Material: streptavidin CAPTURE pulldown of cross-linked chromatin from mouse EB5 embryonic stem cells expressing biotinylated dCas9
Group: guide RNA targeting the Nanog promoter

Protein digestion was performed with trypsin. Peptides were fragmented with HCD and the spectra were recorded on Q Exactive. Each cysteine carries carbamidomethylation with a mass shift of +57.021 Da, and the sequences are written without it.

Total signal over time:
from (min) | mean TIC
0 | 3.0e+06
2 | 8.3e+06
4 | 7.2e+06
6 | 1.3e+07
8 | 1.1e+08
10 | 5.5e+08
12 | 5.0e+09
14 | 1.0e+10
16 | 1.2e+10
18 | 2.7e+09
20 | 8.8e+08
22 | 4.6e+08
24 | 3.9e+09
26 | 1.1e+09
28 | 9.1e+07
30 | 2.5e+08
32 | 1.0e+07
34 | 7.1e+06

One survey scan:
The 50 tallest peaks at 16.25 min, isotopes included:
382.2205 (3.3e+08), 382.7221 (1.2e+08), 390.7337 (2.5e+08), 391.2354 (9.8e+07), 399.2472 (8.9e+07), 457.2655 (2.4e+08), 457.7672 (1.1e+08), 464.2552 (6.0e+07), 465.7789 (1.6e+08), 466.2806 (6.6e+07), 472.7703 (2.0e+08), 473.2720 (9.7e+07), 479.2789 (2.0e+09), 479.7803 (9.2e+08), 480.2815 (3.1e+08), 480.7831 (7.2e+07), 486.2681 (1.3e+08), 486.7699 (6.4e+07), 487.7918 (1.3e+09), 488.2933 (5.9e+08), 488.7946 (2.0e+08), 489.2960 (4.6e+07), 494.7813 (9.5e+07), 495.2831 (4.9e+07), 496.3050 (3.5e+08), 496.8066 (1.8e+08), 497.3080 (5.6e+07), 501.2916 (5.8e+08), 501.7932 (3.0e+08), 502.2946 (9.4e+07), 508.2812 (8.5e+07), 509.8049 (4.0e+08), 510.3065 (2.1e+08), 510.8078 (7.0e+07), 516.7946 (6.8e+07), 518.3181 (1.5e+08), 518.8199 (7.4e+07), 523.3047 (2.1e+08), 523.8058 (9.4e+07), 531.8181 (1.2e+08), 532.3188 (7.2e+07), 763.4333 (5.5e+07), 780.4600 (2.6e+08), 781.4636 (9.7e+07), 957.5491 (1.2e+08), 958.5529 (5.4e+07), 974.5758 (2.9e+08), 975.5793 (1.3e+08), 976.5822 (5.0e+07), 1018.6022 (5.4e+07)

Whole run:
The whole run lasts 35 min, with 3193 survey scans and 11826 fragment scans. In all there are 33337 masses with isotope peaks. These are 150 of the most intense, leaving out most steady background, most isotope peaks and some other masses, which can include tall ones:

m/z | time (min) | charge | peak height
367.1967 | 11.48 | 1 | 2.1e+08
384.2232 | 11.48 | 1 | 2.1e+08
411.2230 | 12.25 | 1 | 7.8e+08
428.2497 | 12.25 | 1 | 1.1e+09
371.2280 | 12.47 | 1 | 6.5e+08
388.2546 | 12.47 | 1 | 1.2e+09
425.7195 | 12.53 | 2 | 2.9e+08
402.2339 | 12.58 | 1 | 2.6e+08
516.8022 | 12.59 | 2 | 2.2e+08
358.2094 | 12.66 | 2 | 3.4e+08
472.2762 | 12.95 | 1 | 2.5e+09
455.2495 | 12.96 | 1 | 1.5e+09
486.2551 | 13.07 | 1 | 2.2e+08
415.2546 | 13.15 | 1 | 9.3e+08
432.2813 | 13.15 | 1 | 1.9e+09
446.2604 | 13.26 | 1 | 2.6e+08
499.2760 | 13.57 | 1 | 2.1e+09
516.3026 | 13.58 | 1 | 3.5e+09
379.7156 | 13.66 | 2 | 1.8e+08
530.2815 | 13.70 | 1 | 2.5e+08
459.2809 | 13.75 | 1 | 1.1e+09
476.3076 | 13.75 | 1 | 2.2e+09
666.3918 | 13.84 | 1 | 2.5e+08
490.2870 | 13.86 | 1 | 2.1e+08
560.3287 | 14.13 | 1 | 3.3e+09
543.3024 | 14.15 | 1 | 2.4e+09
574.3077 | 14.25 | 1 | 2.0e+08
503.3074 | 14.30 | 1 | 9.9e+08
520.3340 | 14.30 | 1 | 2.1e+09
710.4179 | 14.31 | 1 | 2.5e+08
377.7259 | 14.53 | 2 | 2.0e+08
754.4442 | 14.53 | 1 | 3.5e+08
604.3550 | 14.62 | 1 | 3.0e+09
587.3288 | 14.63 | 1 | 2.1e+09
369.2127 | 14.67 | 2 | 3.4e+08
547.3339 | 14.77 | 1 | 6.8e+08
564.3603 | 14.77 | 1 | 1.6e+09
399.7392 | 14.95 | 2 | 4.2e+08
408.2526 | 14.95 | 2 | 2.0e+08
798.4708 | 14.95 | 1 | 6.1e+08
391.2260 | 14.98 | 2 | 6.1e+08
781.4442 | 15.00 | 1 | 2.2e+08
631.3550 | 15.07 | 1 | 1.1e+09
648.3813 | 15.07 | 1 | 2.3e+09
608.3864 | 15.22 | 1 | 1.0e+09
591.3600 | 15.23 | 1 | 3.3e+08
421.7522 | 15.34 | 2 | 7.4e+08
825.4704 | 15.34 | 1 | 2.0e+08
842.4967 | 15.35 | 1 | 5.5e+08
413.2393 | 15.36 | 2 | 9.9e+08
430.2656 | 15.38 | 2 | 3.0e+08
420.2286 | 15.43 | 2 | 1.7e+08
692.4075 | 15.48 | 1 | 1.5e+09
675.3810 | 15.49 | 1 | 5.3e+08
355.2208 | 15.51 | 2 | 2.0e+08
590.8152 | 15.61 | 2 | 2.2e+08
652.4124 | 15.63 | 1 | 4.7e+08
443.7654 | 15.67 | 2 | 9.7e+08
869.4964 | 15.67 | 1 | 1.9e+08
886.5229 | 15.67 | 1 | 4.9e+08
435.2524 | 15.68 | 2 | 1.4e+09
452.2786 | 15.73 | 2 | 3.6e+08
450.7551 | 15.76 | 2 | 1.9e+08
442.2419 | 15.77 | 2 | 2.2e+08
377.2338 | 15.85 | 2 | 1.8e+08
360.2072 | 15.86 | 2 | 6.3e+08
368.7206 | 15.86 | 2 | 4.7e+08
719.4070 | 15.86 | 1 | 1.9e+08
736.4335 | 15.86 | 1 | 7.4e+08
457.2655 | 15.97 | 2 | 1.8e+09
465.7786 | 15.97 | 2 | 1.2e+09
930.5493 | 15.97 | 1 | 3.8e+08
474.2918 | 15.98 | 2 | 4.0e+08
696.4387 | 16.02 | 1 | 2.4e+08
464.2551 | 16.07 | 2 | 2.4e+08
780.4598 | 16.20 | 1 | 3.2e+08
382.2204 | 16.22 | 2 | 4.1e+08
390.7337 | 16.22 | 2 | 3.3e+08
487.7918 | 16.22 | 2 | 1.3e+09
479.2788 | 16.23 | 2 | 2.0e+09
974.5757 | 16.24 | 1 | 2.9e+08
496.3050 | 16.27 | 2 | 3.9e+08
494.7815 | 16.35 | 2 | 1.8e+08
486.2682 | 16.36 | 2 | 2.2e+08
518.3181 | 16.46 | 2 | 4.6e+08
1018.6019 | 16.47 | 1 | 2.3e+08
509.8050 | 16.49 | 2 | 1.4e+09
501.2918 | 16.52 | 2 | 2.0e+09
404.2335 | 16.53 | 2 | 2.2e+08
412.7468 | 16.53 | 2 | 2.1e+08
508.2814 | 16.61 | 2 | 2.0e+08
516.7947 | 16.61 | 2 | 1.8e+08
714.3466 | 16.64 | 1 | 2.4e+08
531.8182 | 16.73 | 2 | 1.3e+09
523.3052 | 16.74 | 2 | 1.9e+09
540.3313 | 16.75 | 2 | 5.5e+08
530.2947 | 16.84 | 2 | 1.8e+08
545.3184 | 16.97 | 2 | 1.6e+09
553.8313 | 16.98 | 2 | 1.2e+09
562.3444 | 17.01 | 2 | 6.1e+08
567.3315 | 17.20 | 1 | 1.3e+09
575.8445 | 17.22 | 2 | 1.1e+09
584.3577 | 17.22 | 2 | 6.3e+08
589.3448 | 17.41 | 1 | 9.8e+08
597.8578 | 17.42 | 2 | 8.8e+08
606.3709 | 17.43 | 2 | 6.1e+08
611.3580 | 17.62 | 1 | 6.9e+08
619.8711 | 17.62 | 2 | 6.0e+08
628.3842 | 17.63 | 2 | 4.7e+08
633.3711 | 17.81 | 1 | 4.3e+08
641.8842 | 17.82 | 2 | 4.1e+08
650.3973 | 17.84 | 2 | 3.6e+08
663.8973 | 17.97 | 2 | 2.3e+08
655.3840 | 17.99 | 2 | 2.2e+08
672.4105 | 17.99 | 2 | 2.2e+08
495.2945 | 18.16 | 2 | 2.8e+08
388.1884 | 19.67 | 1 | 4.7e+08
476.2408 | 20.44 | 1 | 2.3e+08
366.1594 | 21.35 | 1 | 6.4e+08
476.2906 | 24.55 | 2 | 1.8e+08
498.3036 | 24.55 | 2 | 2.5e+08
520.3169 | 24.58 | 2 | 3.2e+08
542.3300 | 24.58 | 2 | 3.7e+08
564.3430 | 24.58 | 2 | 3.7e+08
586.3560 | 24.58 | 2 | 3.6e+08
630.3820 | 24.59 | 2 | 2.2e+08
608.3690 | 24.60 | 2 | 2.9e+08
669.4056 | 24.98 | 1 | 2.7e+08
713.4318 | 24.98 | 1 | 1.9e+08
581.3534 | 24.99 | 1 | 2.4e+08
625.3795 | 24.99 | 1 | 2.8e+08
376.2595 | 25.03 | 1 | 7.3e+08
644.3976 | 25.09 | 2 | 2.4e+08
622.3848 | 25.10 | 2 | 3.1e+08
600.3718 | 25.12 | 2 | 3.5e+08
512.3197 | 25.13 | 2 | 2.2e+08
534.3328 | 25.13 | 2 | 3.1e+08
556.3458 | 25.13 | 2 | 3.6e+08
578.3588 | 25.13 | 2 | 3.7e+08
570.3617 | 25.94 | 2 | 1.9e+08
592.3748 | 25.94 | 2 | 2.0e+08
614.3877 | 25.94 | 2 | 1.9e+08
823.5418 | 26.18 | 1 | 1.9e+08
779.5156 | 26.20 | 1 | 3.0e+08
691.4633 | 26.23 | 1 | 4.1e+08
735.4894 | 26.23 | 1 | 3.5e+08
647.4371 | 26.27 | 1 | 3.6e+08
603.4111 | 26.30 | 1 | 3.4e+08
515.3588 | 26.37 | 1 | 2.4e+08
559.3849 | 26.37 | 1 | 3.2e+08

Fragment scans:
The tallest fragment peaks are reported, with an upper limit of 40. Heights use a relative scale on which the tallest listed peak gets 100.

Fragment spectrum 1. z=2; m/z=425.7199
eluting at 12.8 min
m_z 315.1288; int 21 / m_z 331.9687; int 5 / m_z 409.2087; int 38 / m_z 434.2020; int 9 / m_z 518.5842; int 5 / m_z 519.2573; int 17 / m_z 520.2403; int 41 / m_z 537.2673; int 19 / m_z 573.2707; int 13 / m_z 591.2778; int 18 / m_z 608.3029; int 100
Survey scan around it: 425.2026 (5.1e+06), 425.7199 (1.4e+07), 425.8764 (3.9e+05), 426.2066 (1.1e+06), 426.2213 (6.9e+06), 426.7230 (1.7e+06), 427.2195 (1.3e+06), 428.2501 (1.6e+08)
Labelled peaks:
409.2087	y3
537.2673	y4
608.3029	y5
519.2573	y4-18
520.2403	y4-17
591.2778	y5-17
315.1288	internal AQD
Ranking:
1. EIAQDFK (confidence 0.95)
From: Histone H3.3 (H3-3a, P84244) (or a close relative)

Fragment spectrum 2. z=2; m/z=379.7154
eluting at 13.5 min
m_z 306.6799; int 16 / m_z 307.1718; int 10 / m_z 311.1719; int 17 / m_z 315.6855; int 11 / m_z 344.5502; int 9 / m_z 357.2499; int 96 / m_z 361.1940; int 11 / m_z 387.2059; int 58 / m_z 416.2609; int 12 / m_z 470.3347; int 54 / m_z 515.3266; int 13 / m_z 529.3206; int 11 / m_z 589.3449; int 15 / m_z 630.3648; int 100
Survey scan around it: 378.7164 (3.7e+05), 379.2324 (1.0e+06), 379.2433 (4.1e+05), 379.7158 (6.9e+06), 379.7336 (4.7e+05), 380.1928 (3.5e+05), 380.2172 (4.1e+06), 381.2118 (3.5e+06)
Labelled peaks:
357.2499	y3
470.3347	y4
630.3648	y5
315.6855	y5^2+
307.1718	y5-17^2+
387.2059	internal CLL
Ranking:
1. GACLLPK (confidence 0.90)
From: Albumin (ALB, P02769, Bos taurus), a common contaminant

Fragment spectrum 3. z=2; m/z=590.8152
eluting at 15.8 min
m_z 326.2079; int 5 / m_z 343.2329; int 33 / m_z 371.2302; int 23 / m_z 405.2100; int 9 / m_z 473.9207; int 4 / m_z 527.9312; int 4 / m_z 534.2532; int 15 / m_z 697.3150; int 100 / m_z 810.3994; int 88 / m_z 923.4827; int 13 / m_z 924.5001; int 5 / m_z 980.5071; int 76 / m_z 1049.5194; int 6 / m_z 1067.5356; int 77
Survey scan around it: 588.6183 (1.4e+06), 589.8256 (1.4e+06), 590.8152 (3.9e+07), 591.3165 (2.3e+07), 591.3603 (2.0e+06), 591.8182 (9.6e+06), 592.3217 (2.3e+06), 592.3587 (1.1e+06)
Labelled peaks:
405.2100	y3
534.2532	y4
697.3150	y5
810.3994	y6
923.4827	y7
980.5071	y8
1067.5356	y9
371.2302	b4
1049.5194	y9-18
343.2329	a4
Ranking:
1. ISGLIYEETR (confidence 0.99)
From: Histone H4 (H4c1, P62806)

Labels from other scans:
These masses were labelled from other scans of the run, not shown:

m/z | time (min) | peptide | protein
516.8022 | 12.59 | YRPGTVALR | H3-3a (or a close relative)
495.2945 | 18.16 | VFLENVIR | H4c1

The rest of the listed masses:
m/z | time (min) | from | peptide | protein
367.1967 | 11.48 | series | likely an ethoxylated polymer, in a series with steps of C2H4O | -
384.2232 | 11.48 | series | likely an ethoxylated polymer, in a series with steps of C2H4O | -
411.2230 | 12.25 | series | likely an ethoxylated polymer, in a series with steps of C2H4O | -
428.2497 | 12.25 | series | likely an ethoxylated polymer, in a series with steps of C2H4O | -
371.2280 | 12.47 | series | likely an ethoxylated polymer, in a series with steps of C2H4O | -
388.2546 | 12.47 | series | likely an ethoxylated polymer, in a series with steps of C2H4O | -
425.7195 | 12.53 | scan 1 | EIAQDFK | H3-3a (or a close relative)
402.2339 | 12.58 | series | likely an ethoxylated polymer, in a series with steps of C2H4O | -
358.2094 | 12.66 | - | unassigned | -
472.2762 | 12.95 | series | likely an ethoxylated polymer, in a series with steps of C2H4O | -
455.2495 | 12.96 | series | likely an ethoxylated polymer, in a series with steps of C2H4O | -
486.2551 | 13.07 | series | likely an ethoxylated polymer, in a series with steps of C2H4O | -
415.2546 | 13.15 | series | likely an ethoxylated polymer, in a series with steps of C2H4O | -
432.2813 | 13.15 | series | likely an ethoxylated polymer, in a series with steps of C2H4O | -
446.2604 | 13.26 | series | likely an ethoxylated polymer, in a series with steps of C2H4O | -
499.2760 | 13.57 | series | likely an ethoxylated polymer, in a series with steps of C2H4O | -
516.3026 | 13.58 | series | likely an ethoxylated polymer, in a series with steps of C2H4O | -
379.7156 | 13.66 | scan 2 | GACLLPK | ALB of Bos taurus, a contaminant
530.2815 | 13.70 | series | likely an ethoxylated polymer, in a series with steps of C2H4O | -
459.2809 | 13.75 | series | likely an ethoxylated polymer, in a series with steps of C2H4O | -
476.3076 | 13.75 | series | likely an ethoxylated polymer, in a series with steps of C2H4O | -
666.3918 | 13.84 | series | likely an ethoxylated polymer, in a series with steps of C2H4O | -
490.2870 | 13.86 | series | likely an ethoxylated polymer, in a series with steps of C2H4O | -
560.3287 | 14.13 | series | likely an ethoxylated polymer, in a series with steps of C2H4O | -
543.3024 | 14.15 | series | likely an ethoxylated polymer, in a series with steps of C2H4O | -
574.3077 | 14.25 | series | likely an ethoxylated polymer, in a series with steps of C2H4O | -
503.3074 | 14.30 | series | likely an ethoxylated polymer, in a series with steps of C2H4O | -
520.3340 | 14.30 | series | likely an ethoxylated polymer, in a series with steps of C2H4O | -
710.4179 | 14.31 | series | likely an ethoxylated polymer, in a series with steps of C2H4O | -
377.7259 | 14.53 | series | likely an ethoxylated polymer, in a series with steps of C2H4O | -
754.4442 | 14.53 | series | likely an ethoxylated polymer, in a series with steps of C2H4O | -
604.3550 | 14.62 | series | likely an ethoxylated polymer, in a series with steps of C2H4O | -
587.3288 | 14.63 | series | likely an ethoxylated polymer, in a series with steps of C2H4O | -
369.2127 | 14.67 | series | likely an ethoxylated polymer, in a series with steps of C2H4O | -
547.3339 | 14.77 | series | likely an ethoxylated polymer, in a series with steps of C2H4O | -
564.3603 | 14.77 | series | likely an ethoxylated polymer, in a series with steps of C2H4O | -
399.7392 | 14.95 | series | likely an ethoxylated polymer, in a series with steps of C2H4O | -
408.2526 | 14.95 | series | likely an ethoxylated polymer, in a series with steps of C2H4O | -
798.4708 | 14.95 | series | likely an ethoxylated polymer, in a series with steps of C2H4O | -
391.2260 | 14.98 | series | likely an ethoxylated polymer, in a series with steps of C2H4O | -
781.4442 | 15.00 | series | likely an ethoxylated polymer, in a series with steps of C2H4O | -
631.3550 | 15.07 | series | likely an ethoxylated polymer, in a series with steps of C2H4O | -
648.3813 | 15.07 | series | likely an ethoxylated polymer, in a series with steps of C2H4O | -
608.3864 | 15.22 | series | likely an ethoxylated polymer, in a series with steps of C2H4O | -
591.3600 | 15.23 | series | likely an ethoxylated polymer, in a series with steps of C2H4O | -
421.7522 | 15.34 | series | likely an ethoxylated polymer, in a series with steps of C2H4O | -
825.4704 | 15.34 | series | likely an ethoxylated polymer, in a series with steps of C2H4O | -
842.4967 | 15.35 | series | likely an ethoxylated polymer, in a series with steps of C2H4O | -
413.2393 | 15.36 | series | likely an ethoxylated polymer, in a series with steps of C2H4O | -
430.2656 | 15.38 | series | likely an ethoxylated polymer, in a series with steps of C2H4O | -
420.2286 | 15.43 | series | likely an ethoxylated polymer, in a series with steps of C2H4O | -
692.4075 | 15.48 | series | likely an ethoxylated polymer, in a series with steps of C2H4O | -
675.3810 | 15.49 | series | likely an ethoxylated polymer, in a series with steps of C2H4O | -
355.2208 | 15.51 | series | likely an ethoxylated polymer, in a series with steps of C2H4O | -
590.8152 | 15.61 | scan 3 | ISGLIYEETR | H4c1
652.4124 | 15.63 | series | likely an ethoxylated polymer, in a series with steps of C2H4O | -
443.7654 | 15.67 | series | likely an ethoxylated polymer, in a series with steps of C2H4O | -
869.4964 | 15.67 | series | likely an ethoxylated polymer, in a series with steps of C2H4O | -
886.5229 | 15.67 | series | likely an ethoxylated polymer, in a series with steps of C2H4O | -
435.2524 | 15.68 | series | likely an ethoxylated polymer, in a series with steps of C2H4O | -
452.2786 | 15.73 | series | likely an ethoxylated polymer, in a series with steps of C2H4O | -
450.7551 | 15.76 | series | likely an ethoxylated polymer, in a series with steps of C2H4O | -
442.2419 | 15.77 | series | likely an ethoxylated polymer, in a series with steps of C2H4O | -
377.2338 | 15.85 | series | likely an ethoxylated polymer, in a series with steps of C2H4O | -
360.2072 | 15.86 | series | likely an ethoxylated polymer, in a series with steps of C2H4O | -
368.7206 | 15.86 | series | likely an ethoxylated polymer, in a series with steps of C2H4O | -
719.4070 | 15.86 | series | likely an ethoxylated polymer, in a series with steps of C2H4O | -
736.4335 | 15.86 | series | likely an ethoxylated polymer, in a series with steps of C2H4O | -
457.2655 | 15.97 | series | likely an ethoxylated polymer, in a series with steps of C2H4O | -
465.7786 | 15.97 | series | likely an ethoxylated polymer, in a series with steps of C2H4O | -
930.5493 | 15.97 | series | likely an ethoxylated polymer, in a series with steps of C2H4O | -
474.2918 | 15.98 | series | likely an ethoxylated polymer, in a series with steps of C2H4O | -
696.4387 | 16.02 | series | likely an ethoxylated polymer, in a series with steps of C2H4O | -
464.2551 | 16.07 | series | likely an ethoxylated polymer, in a series with steps of C2H4O | -
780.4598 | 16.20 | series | likely an ethoxylated polymer, in a series with steps of C2H4O | -
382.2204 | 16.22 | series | likely an ethoxylated polymer, in a series with steps of C2H4O | -
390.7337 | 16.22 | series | likely an ethoxylated polymer, in a series with steps of C2H4O | -
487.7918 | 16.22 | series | likely an ethoxylated polymer, in a series with steps of C2H4O | -
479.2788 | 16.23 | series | likely an ethoxylated polymer, in a series with steps of C2H4O | -
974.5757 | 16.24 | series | likely an ethoxylated polymer, in a series with steps of C2H4O | -
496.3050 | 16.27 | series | likely an ethoxylated polymer, in a series with steps of C2H4O | -
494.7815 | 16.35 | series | likely an ethoxylated polymer, in a series with steps of C2H4O | -
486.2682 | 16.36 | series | likely an ethoxylated polymer, in a series with steps of C2H4O | -
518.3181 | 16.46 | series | likely an ethoxylated polymer, in a series with steps of C2H4O | -
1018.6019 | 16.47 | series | likely an ethoxylated polymer, in a series with steps of C2H4O | -
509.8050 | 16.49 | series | likely an ethoxylated polymer, in a series with steps of C2H4O | -
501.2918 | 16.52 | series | likely an ethoxylated polymer, in a series with steps of C2H4O | -
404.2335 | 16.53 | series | likely an ethoxylated polymer, in a series with steps of C2H4O | -
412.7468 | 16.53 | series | likely an ethoxylated polymer, in a series with steps of C2H4O | -
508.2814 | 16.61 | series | likely an ethoxylated polymer, in a series with steps of C2H4O | -
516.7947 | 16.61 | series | likely an ethoxylated polymer, in a series with steps of C2H4O | -
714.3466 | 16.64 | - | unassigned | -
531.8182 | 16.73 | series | likely an ethoxylated polymer, in a series with steps of C2H4O | -
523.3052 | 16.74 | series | likely an ethoxylated polymer, in a series with steps of C2H4O | -
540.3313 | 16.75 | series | likely an ethoxylated polymer, in a series with steps of C2H4O | -
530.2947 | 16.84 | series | likely an ethoxylated polymer, in a series with steps of C2H4O | -
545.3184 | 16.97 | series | likely an ethoxylated polymer, in a series with steps of C2H4O | -
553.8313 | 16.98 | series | likely an ethoxylated polymer, in a series with steps of C2H4O | -
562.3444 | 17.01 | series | likely an ethoxylated polymer, in a series with steps of C2H4O | -
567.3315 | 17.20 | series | likely an ethoxylated polymer, in a series with steps of C2H4O | -
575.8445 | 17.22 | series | likely an ethoxylated polymer, in a series with steps of C2H4O | -
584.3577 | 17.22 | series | likely an ethoxylated polymer, in a series with steps of C2H4O | -
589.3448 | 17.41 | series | likely an ethoxylated polymer, in a series with steps of C2H4O | -
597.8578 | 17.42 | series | likely an ethoxylated polymer, in a series with steps of C2H4O | -
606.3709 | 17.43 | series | likely an ethoxylated polymer, in a series with steps of C2H4O | -
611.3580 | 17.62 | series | likely an ethoxylated polymer, in a series with steps of C2H4O | -
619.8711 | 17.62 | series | likely an ethoxylated polymer, in a series with steps of C2H4O | -
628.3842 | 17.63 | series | likely an ethoxylated polymer, in a series with steps of C2H4O | -
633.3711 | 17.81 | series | likely an ethoxylated polymer, in a series with steps of C2H4O | -
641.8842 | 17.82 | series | likely an ethoxylated polymer, in a series with steps of C2H4O | -
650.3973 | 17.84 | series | likely an ethoxylated polymer, in a series with steps of C2H4O | -
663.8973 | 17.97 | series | likely an ethoxylated polymer, in a series with steps of C2H4O | -
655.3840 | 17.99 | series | likely an ethoxylated polymer, in a series with steps of C2H4O | -
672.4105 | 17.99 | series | likely an ethoxylated polymer, in a series with steps of C2H4O | -
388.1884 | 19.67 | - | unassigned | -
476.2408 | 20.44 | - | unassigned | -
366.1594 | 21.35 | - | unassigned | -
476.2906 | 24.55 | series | likely an ethoxylated polymer, in a series with steps of C2H4O | -
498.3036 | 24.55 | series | likely an ethoxylated polymer, in a series with steps of C2H4O | -
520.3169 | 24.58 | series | likely an ethoxylated polymer, in a series with steps of C2H4O | -
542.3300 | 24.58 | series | likely an ethoxylated polymer, in a series with steps of C2H4O | -
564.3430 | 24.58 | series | likely an ethoxylated polymer, in a series with steps of C2H4O | -
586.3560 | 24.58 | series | likely an ethoxylated polymer, in a series with steps of C2H4O | -
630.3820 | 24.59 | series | likely an ethoxylated polymer, in a series with steps of C2H4O | -
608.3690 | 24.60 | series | likely an ethoxylated polymer, in a series with steps of C2H4O | -
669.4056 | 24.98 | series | likely an ethoxylated polymer, in a series with steps of C2H4O | -
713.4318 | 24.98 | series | likely an ethoxylated polymer, in a series with steps of C2H4O | -
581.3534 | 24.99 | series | likely an ethoxylated polymer, in a series with steps of C2H4O | -
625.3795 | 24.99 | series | likely an ethoxylated polymer, in a series with steps of C2H4O | -
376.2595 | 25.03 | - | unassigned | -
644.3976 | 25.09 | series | likely an ethoxylated polymer, in a series with steps of C2H4O | -
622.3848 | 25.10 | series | likely an ethoxylated polymer, in a series with steps of C2H4O | -
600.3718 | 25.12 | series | likely an ethoxylated polymer, in a series with steps of C2H4O | -
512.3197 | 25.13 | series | likely an ethoxylated polymer, in a series with steps of C2H4O | -
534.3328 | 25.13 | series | likely an ethoxylated polymer, in a series with steps of C2H4O | -
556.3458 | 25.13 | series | likely an ethoxylated polymer, in a series with steps of C2H4O | -
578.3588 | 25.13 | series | likely an ethoxylated polymer, in a series with steps of C2H4O | -
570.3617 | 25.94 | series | likely an ethoxylated polymer, in a series with steps of C2H4O | -
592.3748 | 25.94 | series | likely an ethoxylated polymer, in a series with steps of C2H4O | -
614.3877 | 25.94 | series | likely an ethoxylated polymer, in a series with steps of C2H4O | -
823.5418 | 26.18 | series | likely an ethoxylated polymer, in a series with steps of C2H4O | -
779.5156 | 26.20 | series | likely an ethoxylated polymer, in a series with steps of C2H4O | -
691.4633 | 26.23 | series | likely an ethoxylated polymer, in a series with steps of C2H4O | -
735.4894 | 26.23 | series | likely an ethoxylated polymer, in a series with steps of C2H4O | -
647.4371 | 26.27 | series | likely an ethoxylated polymer, in a series with steps of C2H4O | -
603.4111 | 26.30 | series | likely an ethoxylated polymer, in a series with steps of C2H4O | -
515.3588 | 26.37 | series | likely an ethoxylated polymer, in a series with steps of C2H4O | -
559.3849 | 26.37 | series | likely an ethoxylated polymer, in a series with steps of C2H4O | -

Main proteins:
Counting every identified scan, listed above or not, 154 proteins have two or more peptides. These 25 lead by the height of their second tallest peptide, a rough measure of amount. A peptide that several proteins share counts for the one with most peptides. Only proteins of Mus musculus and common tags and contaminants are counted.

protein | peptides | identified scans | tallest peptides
Histone H4 (H4c1, P62806) | 11 | 39 | 4.8e+08 2.8e+08 2.2e+08
Histone H3.3 (H3-3a, P84244) (or a close relative) | 6 | 12 | 2.9e+08 2.8e+08 2.2e+08
Histone H2AX (H2ax, P27661) | 15 | 64 | 4.5e+08 1.9e+08 5.1e+07
Histone H2B type 1-C/E/G (H2bc4, Q6ZWY9) (or a close relative) | 13 | 29 | 6.6e+08 1.6e+08 1.1e+08
Albumin (ALB, P02769, Bos taurus), a common contaminant | 62 | 167 | 1.8e+08 1.1e+08 9.8e+07
Trypsin (P00761, Sus scrofa), a common contaminant | 5 | 12 | 2.8e+08 5.9e+07 1.2e+07
Histone H1.2 (H1-2, P15864) | 9 | 16 | 1.0e+08 4.4e+07 3.7e+07
Histone H1.4 (H1-4, P43274) | 3 | 5 | 5.8e+07 3.5e+07 5.6e+06
Histone H1.5 (H1-5, P43276) | 6 | 14 | 4.0e+07 2.2e+07 1.6e+07
Elongation factor 1-alpha 1 (Eef1a1, P10126) | 8 | 10 | 2.7e+07 1.9e+07 8.1e+06
Vimentin (Vim, P20152) | 18 | 22 | 1.8e+07 1.7e+07 1.2e+07
Glyceraldehyde-3-phosphate dehydrogenase (Gapdh, P16858) | 6 | 11 | 3.0e+07 1.7e+07 5.8e+06
Keratin, type I cytoskeletal 18 (Krt18, P05784) | 7 | 7 | 1.6e+07 1.3e+07 2.8e+06
Keratin, type II cytoskeletal 1 (KRT1, P04264, Homo sapiens), a common contaminant | 16 | 20 | 1.9e+07 1.1e+07 9.3e+06
Heterogeneous nuclear ribonucleoproteins A2/B1 (Hnrnpa2b1, O88569) | 10 | 13 | 2.0e+07 1.1e+07 8.4e+06
Streptavidin (P22629, Streptomyces avidinii), a common contaminant | 7 | 13 | 3.1e+07 9.5e+06 3.3e+06
Nucleophosmin (Npm1, Q61937) | 8 | 15 | 1.3e+07 9.1e+06 3.5e+06
Keratin, type II cytoskeletal 8 (Krt8, P11679) | 12 | 14 | 9.6e+06 8.7e+06 8.1e+06
Heat shock protein HSP 90-beta (Hsp90ab1, P11499) | 12 | 15 | 8.5e+06 8.0e+06 4.3e+06
Actin, cytoplasmic 2 (Actg1, P63260) (or a close relative) | 12 | 18 | 1.5e+07 7.9e+06 7.0e+06
GTP-binding nuclear protein Ran (Ran, P62827) | 5 | 5 | 9.2e+06 7.8e+06 3.8e+06
Collagen alpha-2(IV) chain (Col4a2, P08122) | 6 | 6 | 1.0e+07 7.1e+06 3.6e+06
L-threonine 3-dehydrogenase, mitochondrial (Tdh, Q8K3F7) | 5 | 6 | 7.9e+06 6.9e+06 2.9e+06
Heterogeneous nuclear ribonucleoprotein A/B (Hnrnpab, Q99020) | 3 | 4 | 1.2e+07 6.8e+06 1.2e+06
Nucleolin (Ncl, P09405) | 13 | 16 | 8.4e+06 6.0e+06 4.8e+06